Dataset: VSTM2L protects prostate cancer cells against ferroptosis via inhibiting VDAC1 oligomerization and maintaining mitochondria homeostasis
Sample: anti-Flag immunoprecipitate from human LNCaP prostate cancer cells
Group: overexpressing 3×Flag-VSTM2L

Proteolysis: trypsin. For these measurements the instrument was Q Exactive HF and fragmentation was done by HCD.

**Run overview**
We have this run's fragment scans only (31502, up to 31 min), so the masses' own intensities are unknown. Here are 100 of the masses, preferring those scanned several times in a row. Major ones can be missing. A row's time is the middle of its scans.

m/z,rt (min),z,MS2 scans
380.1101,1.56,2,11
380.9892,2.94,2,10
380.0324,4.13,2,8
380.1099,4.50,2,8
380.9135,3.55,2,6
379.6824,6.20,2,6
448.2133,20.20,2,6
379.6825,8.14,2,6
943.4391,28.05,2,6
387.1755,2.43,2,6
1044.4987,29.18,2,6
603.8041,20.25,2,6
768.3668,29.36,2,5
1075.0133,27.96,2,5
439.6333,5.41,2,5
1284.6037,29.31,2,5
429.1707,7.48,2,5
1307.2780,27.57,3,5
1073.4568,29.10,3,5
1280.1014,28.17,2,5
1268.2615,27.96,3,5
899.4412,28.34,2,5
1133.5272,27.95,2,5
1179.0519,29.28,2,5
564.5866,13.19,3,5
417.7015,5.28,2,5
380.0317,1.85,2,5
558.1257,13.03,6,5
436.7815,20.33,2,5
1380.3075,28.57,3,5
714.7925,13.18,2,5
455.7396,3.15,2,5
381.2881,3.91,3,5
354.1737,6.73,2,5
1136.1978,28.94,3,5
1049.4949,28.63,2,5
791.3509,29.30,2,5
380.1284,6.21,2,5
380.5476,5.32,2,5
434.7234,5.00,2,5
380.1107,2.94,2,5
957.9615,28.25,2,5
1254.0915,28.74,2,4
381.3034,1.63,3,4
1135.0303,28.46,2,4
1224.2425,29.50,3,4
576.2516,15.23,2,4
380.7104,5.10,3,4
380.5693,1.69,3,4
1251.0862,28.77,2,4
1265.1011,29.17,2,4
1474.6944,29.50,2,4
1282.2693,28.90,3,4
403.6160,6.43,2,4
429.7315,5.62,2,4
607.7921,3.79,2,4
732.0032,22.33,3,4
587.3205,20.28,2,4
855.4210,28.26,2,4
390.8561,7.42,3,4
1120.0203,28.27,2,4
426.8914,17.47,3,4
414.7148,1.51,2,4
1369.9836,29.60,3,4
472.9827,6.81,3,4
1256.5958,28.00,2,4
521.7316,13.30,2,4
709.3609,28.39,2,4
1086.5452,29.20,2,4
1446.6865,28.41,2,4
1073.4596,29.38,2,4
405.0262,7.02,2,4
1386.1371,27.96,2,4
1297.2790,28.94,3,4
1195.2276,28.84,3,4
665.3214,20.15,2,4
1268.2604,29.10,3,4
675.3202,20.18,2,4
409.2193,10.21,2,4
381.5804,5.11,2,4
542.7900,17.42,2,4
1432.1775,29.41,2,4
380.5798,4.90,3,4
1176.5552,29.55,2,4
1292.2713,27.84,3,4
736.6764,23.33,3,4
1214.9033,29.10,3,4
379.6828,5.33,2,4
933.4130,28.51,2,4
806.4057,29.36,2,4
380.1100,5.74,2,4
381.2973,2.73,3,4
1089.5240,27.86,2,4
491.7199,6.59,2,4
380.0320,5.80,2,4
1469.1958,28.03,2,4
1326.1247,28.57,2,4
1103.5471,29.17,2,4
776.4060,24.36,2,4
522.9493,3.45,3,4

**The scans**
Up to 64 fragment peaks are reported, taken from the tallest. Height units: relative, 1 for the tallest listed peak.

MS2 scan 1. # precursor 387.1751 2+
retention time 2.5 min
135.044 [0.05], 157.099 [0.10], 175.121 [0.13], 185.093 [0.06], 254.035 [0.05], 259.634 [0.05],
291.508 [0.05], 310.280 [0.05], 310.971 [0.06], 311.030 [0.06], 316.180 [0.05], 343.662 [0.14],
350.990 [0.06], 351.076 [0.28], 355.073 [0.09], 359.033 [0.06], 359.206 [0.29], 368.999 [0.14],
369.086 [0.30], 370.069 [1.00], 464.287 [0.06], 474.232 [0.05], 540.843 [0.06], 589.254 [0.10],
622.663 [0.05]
Putative peptide: SPDDPSR
ID confidence: 0.99
Fragment annotation: y1 175.121, y3 359.206, y4 474.232, y5 589.254, y6(2+) 343.662, b2 185.093, a2 157.099

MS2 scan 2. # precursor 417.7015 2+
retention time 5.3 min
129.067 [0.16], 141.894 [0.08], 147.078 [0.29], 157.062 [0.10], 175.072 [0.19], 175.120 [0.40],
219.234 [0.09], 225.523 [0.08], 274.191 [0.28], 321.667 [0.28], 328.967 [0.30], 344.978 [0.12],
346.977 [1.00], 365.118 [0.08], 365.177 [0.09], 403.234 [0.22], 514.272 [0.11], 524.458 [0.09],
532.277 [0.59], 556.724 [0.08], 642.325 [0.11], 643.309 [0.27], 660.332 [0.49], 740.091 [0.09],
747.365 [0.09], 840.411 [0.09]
Putative peptide: SSQEEVR
ID confidence: 0.99
Fragment annotation: y1 175.120, y2 274.191, y3 403.234, y4 532.277, y5 660.332, y6 747.365, b2 175.072, y4-18 514.272, y5-18 642.325, y5-17 643.309, y5-18(2+) 321.667, y6-18(2+) 365.177, b2-18 157.062, a2 147.078

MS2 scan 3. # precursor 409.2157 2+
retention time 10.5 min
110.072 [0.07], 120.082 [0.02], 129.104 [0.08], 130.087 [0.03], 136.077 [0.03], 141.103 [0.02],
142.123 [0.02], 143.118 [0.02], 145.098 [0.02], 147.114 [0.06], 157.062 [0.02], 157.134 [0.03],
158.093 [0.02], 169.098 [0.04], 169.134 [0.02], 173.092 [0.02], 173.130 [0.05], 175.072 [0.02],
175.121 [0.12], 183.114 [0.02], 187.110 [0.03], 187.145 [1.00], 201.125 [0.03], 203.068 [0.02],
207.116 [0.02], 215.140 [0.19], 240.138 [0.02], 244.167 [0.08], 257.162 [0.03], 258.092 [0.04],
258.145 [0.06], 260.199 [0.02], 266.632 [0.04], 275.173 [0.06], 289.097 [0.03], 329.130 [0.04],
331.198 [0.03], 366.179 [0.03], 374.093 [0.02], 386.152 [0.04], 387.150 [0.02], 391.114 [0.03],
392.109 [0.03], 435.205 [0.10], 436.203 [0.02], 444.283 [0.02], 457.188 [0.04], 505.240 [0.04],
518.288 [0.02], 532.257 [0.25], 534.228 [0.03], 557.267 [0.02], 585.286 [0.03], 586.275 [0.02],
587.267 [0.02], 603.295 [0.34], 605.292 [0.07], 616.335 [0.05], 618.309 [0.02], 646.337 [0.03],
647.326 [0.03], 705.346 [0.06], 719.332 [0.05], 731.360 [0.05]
Putative peptide: TIAPC[Carbamidomethyl]QK
ID confidence: 0.98
Fragment annotation: y1 147.114, y2 275.173, y3 435.205, y4 532.257, y4(2+) 266.632, y5 603.295, b2 215.140, y1-18 129.104, y1-17 130.087, y2-18 257.162, y2-17 258.145, y5-17 586.275, a2 187.145, internal-AP-28 141.103, internal-AP 169.098, internal-PC[Carbamidomethyl] 258.092, internal-C[Carbamidomethyl]Q 289.097, internal-APC[Carbamidomethyl] 329.130, internal-PC[Carbamidomethyl]Q 386.152, internal-APC[Carbamidomethyl]Q 457.188

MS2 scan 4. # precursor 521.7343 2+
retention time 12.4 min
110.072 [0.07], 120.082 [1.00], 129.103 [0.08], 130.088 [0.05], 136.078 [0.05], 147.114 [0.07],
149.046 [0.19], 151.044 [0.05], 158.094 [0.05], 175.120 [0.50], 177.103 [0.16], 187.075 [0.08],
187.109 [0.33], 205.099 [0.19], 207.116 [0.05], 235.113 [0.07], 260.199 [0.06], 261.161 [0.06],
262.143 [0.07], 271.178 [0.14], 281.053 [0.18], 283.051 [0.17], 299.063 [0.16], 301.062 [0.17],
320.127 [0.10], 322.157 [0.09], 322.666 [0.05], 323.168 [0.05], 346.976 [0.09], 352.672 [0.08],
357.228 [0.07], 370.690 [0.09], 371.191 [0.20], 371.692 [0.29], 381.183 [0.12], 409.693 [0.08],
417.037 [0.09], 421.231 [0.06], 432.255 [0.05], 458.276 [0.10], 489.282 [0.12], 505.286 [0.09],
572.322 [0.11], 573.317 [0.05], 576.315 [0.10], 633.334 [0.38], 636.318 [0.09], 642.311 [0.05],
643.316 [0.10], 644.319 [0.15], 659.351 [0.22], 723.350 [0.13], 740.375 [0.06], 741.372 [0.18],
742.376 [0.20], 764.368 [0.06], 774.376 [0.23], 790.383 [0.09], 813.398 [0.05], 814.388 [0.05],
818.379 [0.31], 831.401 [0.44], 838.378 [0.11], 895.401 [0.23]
Putative peptide: FGDSNTVM[Oxidation]R
ID confidence: 0.99
Fragment annotation: y1 175.120, y2 322.157, y3 421.231, y5 636.318, y6 723.350, y7 838.378, y8 895.401, b2 205.099, b3 320.127, y1-17 158.094, y3-64 357.228, y4-64 458.276, y5-64 572.322, y6-64 659.351, y7-64 774.376, y8-64 831.401, a2 177.103, imm F 120.082

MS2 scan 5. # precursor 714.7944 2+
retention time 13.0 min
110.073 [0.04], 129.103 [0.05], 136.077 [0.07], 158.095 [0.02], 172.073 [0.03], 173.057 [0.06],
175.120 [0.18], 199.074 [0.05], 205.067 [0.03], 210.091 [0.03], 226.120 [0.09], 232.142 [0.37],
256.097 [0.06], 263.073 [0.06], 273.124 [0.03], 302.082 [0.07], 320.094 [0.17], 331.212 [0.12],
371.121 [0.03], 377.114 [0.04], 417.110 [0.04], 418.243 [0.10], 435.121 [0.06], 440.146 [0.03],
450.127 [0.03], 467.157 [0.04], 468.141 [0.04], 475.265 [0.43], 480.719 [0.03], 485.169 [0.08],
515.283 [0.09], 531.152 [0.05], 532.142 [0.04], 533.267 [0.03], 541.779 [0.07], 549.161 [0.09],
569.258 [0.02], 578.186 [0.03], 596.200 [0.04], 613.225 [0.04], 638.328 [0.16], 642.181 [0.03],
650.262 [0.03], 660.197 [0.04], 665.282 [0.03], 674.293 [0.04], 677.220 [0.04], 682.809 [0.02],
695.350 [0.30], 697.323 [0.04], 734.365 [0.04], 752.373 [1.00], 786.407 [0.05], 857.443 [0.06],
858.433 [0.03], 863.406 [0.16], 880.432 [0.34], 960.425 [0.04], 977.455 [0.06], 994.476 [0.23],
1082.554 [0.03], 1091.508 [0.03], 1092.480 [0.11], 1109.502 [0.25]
Putative peptide: DGM[Oxidation]DNQGGYGSVGR
ID confidence: 0.99
Fragment annotation: y1 175.120, y2 232.142, y3 331.212, y4 418.243, y5 475.265, y6 638.328, y7 695.350, y8 752.373, y9 880.432, y10 994.476, y11 1109.502, b2 173.057, b3 320.094, b4 435.121, b5 549.161, b6 677.220, y1-17 158.095, y8-18 734.365, y9-17 863.406, y10-17 977.455, y11-17 1092.480, b3-64 256.097, b3-18 302.082, b4-64 371.121, b4-18 417.110, b5-64 485.169, b5-18 531.152, b5-17 532.142, b6-64 613.225, b6-17 660.197, internal-GM[Oxidation] 205.067, internal-M[Oxidation]D 263.073, internal-M[Oxidation]DN 377.114, imm Y 136.077

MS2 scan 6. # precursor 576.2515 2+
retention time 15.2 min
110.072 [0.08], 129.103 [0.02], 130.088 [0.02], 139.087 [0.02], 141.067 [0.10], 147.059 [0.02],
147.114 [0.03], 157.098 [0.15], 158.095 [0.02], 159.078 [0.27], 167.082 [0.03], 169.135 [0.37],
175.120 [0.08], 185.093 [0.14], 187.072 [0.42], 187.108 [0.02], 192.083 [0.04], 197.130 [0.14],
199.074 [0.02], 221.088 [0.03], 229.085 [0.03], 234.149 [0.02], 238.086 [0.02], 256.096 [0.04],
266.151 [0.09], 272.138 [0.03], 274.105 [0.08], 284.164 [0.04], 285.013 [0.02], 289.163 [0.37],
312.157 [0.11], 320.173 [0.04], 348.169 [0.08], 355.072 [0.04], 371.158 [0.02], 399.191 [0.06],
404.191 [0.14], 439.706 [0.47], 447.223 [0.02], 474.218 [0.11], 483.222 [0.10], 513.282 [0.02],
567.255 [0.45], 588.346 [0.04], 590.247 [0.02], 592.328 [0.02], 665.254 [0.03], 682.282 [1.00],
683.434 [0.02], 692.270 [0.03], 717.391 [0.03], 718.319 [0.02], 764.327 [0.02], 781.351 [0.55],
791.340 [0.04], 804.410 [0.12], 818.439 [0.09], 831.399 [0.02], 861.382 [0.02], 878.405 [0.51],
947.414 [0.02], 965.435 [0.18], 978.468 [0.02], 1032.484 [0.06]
Putative peptide: GESPVDYDGGR
ID confidence: 0.99
Fragment annotation: y1 175.120, y3 289.163, y4 404.191, y5 567.255, y6 682.282, y7 781.351, y8 878.405, y8(2+) 439.706, y9 965.435, y9(2+) 483.222, b2 187.072, b3 274.105, b4 371.158, y1-17 158.095, y3-17 272.138, y6-17 665.254, y7-17 764.327, y8-17 861.382, y9-18(2+) 474.218, b3-18 256.096, a2 159.078, internal-SP-28 157.098, internal-SP-18 167.082, internal-PV-28 169.135, internal-SP 185.093, internal-PV 197.130, internal-SPV-18 266.151, internal-SPV 284.164, internal-PVD 312.157, internal-SPVD 399.191, internal-PVDYD 590.247

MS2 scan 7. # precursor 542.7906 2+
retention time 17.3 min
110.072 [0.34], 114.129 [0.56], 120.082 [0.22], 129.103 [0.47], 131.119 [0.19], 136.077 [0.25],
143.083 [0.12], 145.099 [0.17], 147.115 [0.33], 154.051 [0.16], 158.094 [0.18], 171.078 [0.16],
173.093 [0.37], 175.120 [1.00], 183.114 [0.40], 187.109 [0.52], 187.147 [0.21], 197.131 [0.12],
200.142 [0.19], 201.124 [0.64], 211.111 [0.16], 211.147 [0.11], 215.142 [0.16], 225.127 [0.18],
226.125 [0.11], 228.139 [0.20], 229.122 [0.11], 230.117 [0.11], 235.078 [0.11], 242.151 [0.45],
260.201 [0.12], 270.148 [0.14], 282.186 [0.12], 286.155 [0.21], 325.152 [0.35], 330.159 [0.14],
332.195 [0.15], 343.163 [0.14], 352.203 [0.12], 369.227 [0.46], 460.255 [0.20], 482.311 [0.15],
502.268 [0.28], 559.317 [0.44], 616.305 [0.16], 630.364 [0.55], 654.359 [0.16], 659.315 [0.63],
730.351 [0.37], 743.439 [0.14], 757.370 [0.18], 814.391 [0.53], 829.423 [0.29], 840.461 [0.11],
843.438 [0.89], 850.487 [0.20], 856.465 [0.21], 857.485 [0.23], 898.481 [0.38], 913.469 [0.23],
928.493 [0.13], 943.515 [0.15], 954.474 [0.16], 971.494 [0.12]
Putative peptide: IQLNNPTER
ID confidence: 0.99
Fragment annotation: y1 175.120, y4 502.268, y5 616.305, y6 730.351, y7 843.438, y8 971.494, b2 242.151, y1-17 158.094, y2-18 286.155, y8-17 954.474, b2-17 225.127

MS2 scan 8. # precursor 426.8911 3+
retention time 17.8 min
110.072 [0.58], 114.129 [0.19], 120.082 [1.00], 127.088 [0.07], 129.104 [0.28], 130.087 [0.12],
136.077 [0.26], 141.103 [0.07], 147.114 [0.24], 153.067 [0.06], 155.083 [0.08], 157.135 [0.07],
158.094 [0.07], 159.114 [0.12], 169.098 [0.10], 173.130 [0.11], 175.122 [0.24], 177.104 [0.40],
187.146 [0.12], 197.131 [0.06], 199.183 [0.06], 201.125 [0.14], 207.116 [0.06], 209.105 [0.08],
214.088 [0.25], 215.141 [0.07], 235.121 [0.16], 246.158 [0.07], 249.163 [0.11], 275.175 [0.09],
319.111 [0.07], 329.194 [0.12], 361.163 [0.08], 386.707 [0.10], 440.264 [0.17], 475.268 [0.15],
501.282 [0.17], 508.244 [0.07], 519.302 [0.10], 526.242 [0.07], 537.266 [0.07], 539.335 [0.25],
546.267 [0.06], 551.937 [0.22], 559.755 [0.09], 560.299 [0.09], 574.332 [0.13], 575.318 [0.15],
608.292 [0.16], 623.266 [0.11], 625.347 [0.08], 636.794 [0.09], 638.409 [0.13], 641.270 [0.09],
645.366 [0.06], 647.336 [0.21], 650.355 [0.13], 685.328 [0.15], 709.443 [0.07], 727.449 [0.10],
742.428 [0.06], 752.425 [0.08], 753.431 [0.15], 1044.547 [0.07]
Putative peptide: HPGSFDVVH[Carbamidomethyl]VK
ID confidence: 0.75
Fragment annotation: y1 147.114, y3 440.264, y4 539.335, y5 638.409, y6 753.431, y9 1044.547, b2 235.121, b5 526.242, b6 641.270, y1-18 129.104, y1-17 130.087, b4-18 361.163, b6-18 623.266, b9-18(2+) 508.244, imm H 110.072, imm F 120.082

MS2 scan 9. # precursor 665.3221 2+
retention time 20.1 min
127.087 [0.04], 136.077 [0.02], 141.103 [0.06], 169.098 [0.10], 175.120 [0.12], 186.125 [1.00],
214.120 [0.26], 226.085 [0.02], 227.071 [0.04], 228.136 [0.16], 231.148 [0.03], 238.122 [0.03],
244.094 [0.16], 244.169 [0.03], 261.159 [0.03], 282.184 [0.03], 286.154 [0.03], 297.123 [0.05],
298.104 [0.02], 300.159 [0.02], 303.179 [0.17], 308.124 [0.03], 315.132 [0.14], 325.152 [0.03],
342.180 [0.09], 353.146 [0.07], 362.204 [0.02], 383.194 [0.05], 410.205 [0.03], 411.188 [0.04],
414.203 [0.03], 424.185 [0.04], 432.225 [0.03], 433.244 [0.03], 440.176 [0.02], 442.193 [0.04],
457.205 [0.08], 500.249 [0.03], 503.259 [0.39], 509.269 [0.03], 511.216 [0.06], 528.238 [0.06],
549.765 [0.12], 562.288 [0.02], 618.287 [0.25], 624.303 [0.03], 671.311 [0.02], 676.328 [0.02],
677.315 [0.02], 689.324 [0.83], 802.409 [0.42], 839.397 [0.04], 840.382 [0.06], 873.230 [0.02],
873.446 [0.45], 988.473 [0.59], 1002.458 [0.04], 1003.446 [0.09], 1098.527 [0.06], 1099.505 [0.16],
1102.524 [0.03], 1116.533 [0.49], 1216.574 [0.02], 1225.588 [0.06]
Putative peptide: NVQDAIADAEQR
ID confidence: 0.99
Fragment annotation: y1 175.120, y2 303.179, y3 432.225, y4 503.259, y5 618.287, y6 689.324, y7 802.409, y8 873.446, y9 988.473, y10 1116.533, b2 214.120, b3 342.180, b4 457.205, b5 528.238, y2-17 286.154, y6-18 671.311, y10-18 1098.527, y10-17 1099.505, y10-18(2+) 549.765, b3-17 325.152, b4-17 440.176, b5-17 511.216, b6-17 624.303, a2 186.125, a5 500.249, internal-VQ 228.136, internal-QD 244.094, internal-DAI 300.159, internal-QDA 315.132, internal-VQDA 414.203

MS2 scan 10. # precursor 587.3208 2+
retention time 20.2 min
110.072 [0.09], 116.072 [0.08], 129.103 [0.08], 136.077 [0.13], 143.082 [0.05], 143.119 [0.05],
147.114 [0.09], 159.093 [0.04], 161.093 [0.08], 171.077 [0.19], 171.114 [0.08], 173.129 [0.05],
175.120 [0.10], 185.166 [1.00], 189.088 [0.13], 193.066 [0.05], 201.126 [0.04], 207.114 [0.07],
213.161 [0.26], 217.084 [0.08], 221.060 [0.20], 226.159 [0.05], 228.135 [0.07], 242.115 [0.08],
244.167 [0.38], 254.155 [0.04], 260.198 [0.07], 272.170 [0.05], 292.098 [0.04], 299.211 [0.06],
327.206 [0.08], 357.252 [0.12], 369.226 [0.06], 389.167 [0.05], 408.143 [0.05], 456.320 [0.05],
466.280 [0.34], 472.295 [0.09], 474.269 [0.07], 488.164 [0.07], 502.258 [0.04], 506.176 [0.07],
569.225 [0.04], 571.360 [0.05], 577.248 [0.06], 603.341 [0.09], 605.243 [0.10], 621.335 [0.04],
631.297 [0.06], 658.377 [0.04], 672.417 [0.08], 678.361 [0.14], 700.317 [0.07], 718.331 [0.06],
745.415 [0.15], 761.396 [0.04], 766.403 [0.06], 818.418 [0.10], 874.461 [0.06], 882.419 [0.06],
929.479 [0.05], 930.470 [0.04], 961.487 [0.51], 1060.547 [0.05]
Putative peptide: LVSESSDVLPK
ID confidence: 0.99
Fragment annotation: y1 147.114, y2 244.167, y3 357.252, y4 456.320, y6 658.377, y7 745.415, y8 874.461, y9 961.487, y10 1060.547, b2 213.161, b7 718.331, b9 930.470, y1-18 129.103, b7-18 700.317, a2 185.166, internal-SE 217.084, internal-SSDV 389.167
Probable co-eluting peptide: STAYEDYYYHPPPR/3 at m/z 586.93, with y1 175.120, b2 189.088, y3 369.226, y4 466.280, y5 603.341, y6 766.403

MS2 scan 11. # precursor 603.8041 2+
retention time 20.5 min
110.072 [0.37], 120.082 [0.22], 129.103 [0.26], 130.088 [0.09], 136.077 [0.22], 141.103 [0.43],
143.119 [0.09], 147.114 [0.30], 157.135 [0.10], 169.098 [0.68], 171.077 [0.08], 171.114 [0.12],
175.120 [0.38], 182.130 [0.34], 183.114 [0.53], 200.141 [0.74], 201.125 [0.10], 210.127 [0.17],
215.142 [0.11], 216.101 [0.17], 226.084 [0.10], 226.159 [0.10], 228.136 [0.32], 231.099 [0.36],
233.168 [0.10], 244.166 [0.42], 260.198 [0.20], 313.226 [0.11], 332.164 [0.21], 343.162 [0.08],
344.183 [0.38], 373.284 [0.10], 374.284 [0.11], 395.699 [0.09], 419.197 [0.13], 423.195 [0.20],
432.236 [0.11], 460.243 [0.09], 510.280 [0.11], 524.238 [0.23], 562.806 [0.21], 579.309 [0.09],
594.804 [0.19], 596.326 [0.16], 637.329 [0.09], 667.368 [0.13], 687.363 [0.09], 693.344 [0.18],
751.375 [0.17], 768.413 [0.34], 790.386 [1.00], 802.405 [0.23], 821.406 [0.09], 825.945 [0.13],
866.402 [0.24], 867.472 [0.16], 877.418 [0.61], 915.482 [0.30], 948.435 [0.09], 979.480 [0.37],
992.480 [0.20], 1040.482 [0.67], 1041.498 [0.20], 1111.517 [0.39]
Putative peptide: QVLDNLTM[Oxidation]EK
ID confidence: 0.99
Fragment annotation: y1 147.114, y3 423.195, y4 524.238, y5 637.329, y6 751.375, y7 866.402, y8 979.480, b2 228.136, y1-18 129.103, y1-17 130.088, y4-64 460.243, y7-64 802.405, y8-64 915.482, b2-18 210.127, a2 200.141, a3 313.226, precursor-18(2+) 594.804, internal-LDN 343.162

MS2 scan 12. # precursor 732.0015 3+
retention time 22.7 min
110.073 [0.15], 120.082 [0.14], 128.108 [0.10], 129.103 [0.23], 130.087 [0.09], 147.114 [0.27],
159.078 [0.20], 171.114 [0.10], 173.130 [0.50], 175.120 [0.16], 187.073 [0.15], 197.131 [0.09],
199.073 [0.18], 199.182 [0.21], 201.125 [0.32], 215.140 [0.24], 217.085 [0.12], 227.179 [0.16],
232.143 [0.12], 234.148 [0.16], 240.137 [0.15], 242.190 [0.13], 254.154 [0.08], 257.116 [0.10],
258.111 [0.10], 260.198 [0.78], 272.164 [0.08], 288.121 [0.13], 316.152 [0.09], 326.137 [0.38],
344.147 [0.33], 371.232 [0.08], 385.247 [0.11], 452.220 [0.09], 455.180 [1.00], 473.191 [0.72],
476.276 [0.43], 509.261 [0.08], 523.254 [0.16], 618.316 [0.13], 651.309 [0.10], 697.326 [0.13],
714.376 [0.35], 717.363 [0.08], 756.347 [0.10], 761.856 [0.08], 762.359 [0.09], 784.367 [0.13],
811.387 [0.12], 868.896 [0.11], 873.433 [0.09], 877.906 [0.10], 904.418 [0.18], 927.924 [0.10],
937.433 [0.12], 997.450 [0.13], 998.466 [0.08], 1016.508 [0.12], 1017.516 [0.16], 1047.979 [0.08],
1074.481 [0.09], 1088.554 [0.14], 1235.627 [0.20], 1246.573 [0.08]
Putative peptide: VTGEADVEFATHEDAVAAM[Oxidation]SK
ID confidence: 0.99
Fragment annotation: y1 147.114, y2 234.148, y4 452.220, y5 523.254, y9 937.433, y10 1074.481, y12 1246.573, y13(2+) 697.326, y14(2+) 761.856, y15(2+) 811.387, y16(2+) 868.896, y17(2+) 904.418, y19(2+) 997.450, y20(2+) 1047.979, b2 201.125, y1-18 129.103, y1-17 130.087, y9-64 873.433, b3-18 240.137, a2 173.130, internal-GEA 258.111, internal-TGE 288.121, internal-DVE-18 326.137, internal-DVE 344.147, imm H 110.073, imm F 120.082, y14(2+) 13C 762.359

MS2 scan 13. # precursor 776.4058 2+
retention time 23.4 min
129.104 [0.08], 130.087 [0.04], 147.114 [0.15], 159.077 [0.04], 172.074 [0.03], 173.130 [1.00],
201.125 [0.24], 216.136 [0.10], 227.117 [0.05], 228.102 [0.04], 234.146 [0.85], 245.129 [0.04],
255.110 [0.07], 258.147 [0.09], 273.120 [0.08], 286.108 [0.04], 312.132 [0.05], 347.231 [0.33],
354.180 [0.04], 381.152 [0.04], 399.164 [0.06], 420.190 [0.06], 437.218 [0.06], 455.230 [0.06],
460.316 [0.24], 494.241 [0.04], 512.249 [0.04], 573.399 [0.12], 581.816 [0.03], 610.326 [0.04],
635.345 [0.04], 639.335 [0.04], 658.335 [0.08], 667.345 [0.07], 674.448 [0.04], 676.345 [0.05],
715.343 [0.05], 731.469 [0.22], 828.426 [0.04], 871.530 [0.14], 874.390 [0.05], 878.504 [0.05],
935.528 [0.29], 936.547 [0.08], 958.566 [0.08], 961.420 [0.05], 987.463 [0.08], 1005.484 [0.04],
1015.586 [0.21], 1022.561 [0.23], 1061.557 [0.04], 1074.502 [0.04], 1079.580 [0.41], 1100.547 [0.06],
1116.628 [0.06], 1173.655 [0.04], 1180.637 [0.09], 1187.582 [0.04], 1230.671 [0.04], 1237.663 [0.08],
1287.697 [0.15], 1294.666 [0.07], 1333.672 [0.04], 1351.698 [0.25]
Putative peptide: SLGGGTGSGM[Oxidation]GTLLISK
ID confidence: 0.50
Other possibilities: SLGGGTGSGM[Oxidation]GTLLLSK, 0.50
The sequence fits with Ile and with Leu.
Fragment annotation (best match): y1 147.114, y2 234.146, y3 347.231, y4 460.316, y5 573.399, y6 674.448, y7 731.469, y8 878.504, y9 935.528, y10 1022.561, y11 1079.580, y12 1180.637, y13 1237.663, y14 1294.666, y15 1351.698, y15(2+) 676.345, b2 201.125, b3 258.147, y1-18 129.104, y1-17 130.087, y2-18 216.136, y9-64 871.530, y10-64 958.566, y11-64 1015.586, y12-64 1116.628, y12-18(2+) 581.816, y13-64 1173.655, y13-18(2+) 610.326, y14-64 1230.671, y14-17(2+) 639.335, y15-64 1287.697, y15-18 1333.672, y15-18(2+) 667.345, b5-18 354.180, b6-18 455.230, b7-18 512.249, b12-18 961.420, b13-18 1074.502, b14-18 1187.582, a2 173.130, internal-GT 159.077, internal-GGG 172.074, internal-GGGT 273.120

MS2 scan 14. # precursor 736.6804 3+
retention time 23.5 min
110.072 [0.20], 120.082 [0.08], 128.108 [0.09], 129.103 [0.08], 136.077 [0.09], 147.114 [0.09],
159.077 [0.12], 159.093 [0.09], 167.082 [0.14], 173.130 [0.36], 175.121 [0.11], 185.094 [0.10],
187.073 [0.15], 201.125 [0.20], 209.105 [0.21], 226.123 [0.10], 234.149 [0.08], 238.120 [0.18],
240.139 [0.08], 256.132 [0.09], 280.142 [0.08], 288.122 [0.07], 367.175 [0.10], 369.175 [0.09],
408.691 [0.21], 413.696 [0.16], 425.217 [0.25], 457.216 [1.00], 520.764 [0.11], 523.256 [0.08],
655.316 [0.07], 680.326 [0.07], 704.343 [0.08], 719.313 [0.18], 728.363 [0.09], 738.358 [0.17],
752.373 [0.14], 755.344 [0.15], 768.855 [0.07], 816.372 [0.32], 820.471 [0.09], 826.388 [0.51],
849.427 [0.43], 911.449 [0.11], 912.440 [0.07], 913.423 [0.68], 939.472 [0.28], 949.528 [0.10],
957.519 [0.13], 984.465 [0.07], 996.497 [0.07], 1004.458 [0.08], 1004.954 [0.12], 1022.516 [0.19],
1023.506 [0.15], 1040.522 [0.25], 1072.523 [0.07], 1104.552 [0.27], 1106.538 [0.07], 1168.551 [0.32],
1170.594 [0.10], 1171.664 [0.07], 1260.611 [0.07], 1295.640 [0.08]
Putative peptide: AHASPFSGALTPSAPPGPEM[Oxidation]NR
ID confidence: 0.90
Fragment annotation: y1 175.121, y6 719.313, y7 816.372, y7(2+) 408.691, y8 913.423, y8(2+) 457.216, y9 984.465, y11 1168.551, b2 209.105, b3 280.142, b4 367.175, b8 755.344, b9 826.388, b9(2+) 413.696, b10 939.472, b11 1040.522, b11(2+) 520.764, b14 1295.640, y6-64 655.316, y7-64 752.373, y8-64 849.427, y8-64(2+) 425.217, y11-64 1104.552, y18-18(2+) 912.440, b7-18 680.326, b8-18(2+) 369.175, b11-18 1022.516, internal-AS 159.077, internal-SP-18 167.082, internal-SP 185.094, internal-ASP-18 238.120, internal-ASP 256.132, imm H 110.072, imm F 120.082

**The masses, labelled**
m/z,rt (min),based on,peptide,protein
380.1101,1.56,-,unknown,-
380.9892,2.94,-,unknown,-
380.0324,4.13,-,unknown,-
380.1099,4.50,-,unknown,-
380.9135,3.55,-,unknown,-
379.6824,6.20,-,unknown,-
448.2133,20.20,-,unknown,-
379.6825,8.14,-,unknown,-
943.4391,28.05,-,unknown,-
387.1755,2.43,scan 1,SPDDPSR,ENO1
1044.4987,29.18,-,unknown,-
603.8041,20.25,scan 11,QVLDNLTM[Oxidation]EK,"KRT9 (or a close relative), a contaminant"
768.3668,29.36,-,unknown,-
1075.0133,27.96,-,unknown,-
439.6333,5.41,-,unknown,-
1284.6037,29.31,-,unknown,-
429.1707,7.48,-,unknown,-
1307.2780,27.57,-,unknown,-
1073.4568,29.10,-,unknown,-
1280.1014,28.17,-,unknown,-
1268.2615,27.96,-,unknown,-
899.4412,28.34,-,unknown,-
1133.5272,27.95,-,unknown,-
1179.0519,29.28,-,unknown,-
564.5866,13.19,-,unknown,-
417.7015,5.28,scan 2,SSQEEVR,HNRNPF
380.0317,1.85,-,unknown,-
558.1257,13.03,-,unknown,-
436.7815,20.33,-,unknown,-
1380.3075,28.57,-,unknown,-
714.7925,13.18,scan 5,DGM[Oxidation]DNQGGYGSVGR,HNRNPH3
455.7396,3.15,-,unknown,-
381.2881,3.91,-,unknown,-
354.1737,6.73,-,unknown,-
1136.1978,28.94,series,"probably an ethoxylated polymer, in a series with steps of C2H4O",-
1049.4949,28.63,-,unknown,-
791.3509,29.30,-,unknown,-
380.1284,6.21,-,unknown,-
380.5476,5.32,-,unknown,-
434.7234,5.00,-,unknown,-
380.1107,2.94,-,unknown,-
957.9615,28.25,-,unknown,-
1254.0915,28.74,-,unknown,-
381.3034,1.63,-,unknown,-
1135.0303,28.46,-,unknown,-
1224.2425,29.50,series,"probably an ethoxylated polymer, in a series with steps of C2H4O",-
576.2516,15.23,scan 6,GESPVDYDGGR,PDIA6
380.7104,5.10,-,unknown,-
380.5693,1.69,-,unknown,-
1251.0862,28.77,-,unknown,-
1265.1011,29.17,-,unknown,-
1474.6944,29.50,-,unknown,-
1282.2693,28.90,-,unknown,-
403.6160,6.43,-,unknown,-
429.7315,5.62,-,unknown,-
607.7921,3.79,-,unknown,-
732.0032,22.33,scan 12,VTGEADVEFATHEDAVAAM[Oxidation]SK,HNRNPH1
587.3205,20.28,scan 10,LVSESSDVLPK,KRT8 (or a close relative)
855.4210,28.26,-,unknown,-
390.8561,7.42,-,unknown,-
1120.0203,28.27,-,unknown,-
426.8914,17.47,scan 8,HPGSFDVVH[Carbamidomethyl]VK (uncertain),"RPS4X (or a close relative), if the peptide is right"
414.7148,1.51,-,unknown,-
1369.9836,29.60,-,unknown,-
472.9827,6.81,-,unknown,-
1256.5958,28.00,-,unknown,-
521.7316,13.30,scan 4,FGDSNTVM[Oxidation]R,DSP
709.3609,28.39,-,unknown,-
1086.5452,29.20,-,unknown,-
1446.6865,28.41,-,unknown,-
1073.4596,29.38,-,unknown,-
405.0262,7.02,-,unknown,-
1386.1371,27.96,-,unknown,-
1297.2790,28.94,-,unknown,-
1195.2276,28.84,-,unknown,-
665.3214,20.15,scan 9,NVQDAIADAEQR,"KRT2 (or a close relative), a contaminant"
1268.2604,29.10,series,"probably an ethoxylated polymer, in a series with steps of C2H4O",-
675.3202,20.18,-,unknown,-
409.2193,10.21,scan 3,TIAPC[Carbamidomethyl]QK,HSPA9
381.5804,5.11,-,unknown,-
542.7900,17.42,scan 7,IQLNNPTER,KIAA2013
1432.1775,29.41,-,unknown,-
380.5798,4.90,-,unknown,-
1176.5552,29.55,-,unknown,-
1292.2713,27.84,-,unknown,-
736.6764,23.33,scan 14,AHASPFSGALTPSAPPGPEM[Oxidation]NR,SEC16A
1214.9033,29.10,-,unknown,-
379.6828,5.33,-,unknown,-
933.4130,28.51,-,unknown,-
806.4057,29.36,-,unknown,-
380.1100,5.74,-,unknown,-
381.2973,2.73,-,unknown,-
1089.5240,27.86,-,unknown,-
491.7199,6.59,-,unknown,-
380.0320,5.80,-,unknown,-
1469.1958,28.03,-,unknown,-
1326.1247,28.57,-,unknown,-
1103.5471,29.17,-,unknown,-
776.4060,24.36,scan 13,SLGGGTGSGM[Oxidation]GTLLISK (I or L uncertain),TUBB4B (or a close relative)
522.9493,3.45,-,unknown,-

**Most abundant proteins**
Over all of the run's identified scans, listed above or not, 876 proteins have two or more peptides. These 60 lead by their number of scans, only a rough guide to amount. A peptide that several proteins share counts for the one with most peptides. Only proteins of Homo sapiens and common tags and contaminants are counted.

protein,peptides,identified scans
"Albumin (ALB, P02769, Bos taurus), a common contaminant",65,104
"Myosin-9 (MYH9, P35579)",87,102
"Tubulin beta-4B chain (TUBB4B, P68371)",51,99
"Desmoplakin (DSP, P15924)",93,97
"Plectin (PLEC, Q15149)",91,96
"V-set and transmembrane domain-containing protein 2-like protein (VSTM2L, Q96N03)",41,94
"Keratin, type II cytoskeletal 1 (KRT1, P04264), a common contaminant",44,78
"Unconventional myosin-VI (MYO6, Q9UM54)",57,66
"TATA-binding protein-associated factor 2N (TAF15, Q92804)",27,66
"Protein transport protein Sec16A (SEC16A, O15027)",57,63
"Keratin, type I cytoskeletal 9 (KRT9, P35527), a common contaminant",36,61
"Keratin, type II cytoskeletal 8 (KRT8, P05787)",31,59
"Heterogeneous nuclear ribonucleoprotein H (HNRNPH1, P31943)",25,50
"Heterogeneous nuclear ribonucleoprotein M (HNRNPM, P52272)",40,49
"Tubulin alpha-1B chain (TUBA1B, P68363) (or a close relative)",35,49
"ATP-dependent RNA helicase DDX3X (DDX3X, O00571)",35,47
"LIM and calponin homology domains-containing protein 1 (LIMCH1, Q9UPQ0)",40,46
"Keratin, type II cytoskeletal 2 epidermal (KRT2, P35908), a common contaminant",35,46
"Keratin, type I cytoskeletal 10 (KRT10, P13645), a common contaminant",33,46
"Myosin-10 (MYH10, P35580)",45,45
"Elongation factor 1-alpha 1 (EEF1A1, P68104) (or a close relative)",27,43
"Heat shock cognate 71 kDa protein (HSPA8, P11142)",29,42
"Polyadenylate-binding protein 1 (PABPC1, P11940)",27,39
"Lamin-B1 (LMNB1, P20700)",33,37
"Protein FAM83H (FAM83H, Q6ZRV2)",34,36
"RNA-binding protein 14 (RBM14, Q96PK6)",32,35
"Far upstream element-binding protein 2 (KHSRP, Q92945)",25,34
"Stress-70 protein, mitochondrial (HSPA9, P38646)",29,33
"Amine oxidase [flavin-containing] A (MAOA, P21397)",23,33
"Heterogeneous nuclear ribonucleoprotein F (HNRNPF, P52597)",18,33
"Clathrin heavy chain 1 (CLTC, Q00610)",32,32
"Thyroid hormone receptor-associated protein 3 (THRAP3, Q9Y2W1)",30,31
"Heterogeneous nuclear ribonucleoprotein U (HNRNPU, Q00839)",27,31
"KH domain-containing, RNA-binding, signal transduction-associated protein 1 (KHDRBS1, Q07666)",23,31
"Dolichyl-diphosphooligosaccharide--protein glycosyltransferase subunit 1 (RPN1, P04843)",28,30
"Endoplasmic reticulum chaperone BiP (HSPA5, P11021)",27,29
"Cytoskeleton-associated protein 4 (CKAP4, Q07065)",22,29
"Zinc finger CCCH domain-containing protein 14 (ZC3H14, Q6PJT7)",24,28
"Interleukin enhancer-binding factor 3 (ILF3, Q12906)",26,27
"Ataxin-2-like protein (ATXN2L, Q8WWM7)",24,27
"Keratin, type I cytoskeletal 18 (KRT18, P05783)",23,27
"Heterogeneous nuclear ribonucleoprotein K (HNRNPK, P61978)",22,27
"ATP synthase F(1) complex subunit alpha, mitochondrial (ATP5F1A, P25705)",21,27
"Hexokinase-2 (HK2, P52789)",25,26
"Epiplakin (EPPK1, P58107)",24,26
"Alpha-enolase (ENO1, P06733)",21,26
"ATP-dependent RNA helicase DDX1 (DDX1, Q92499)",23,25
"Fibronectin (FN1, P02751)",23,25
"RNA-binding protein EWS (EWSR1, Q01844)",19,25
"Poly [ADP-ribose] polymerase 1 (PARP1, P09874)",24,24
"Myosin-14 (MYH14, Q7Z406)",24,24
"Heterogeneous nuclear ribonucleoprotein L (HNRNPL, P14866)",20,24
"Small ribosomal subunit protein uS3 (RPS3, P23396)",17,24
"Heterogeneous nuclear ribonucleoproteins A2/B1 (HNRNPA2B1, P22626)",14,24
"Hornerin (HRNR, Q86YZ3), a common contaminant",20,23
"Trypsin (P00761, Sus scrofa), a common contaminant",9,23
"ATPase family AAA domain-containing protein 3A (ATAD3A, Q9NVI7)",22,22
"Prelamin-A/C (LMNA, P02545)",21,22
"RuvB-like 2 (RUVBL2, Q9Y230)",20,22
"Hypoxia up-regulated protein 1 (HYOU1, Q9Y4L1)",20,22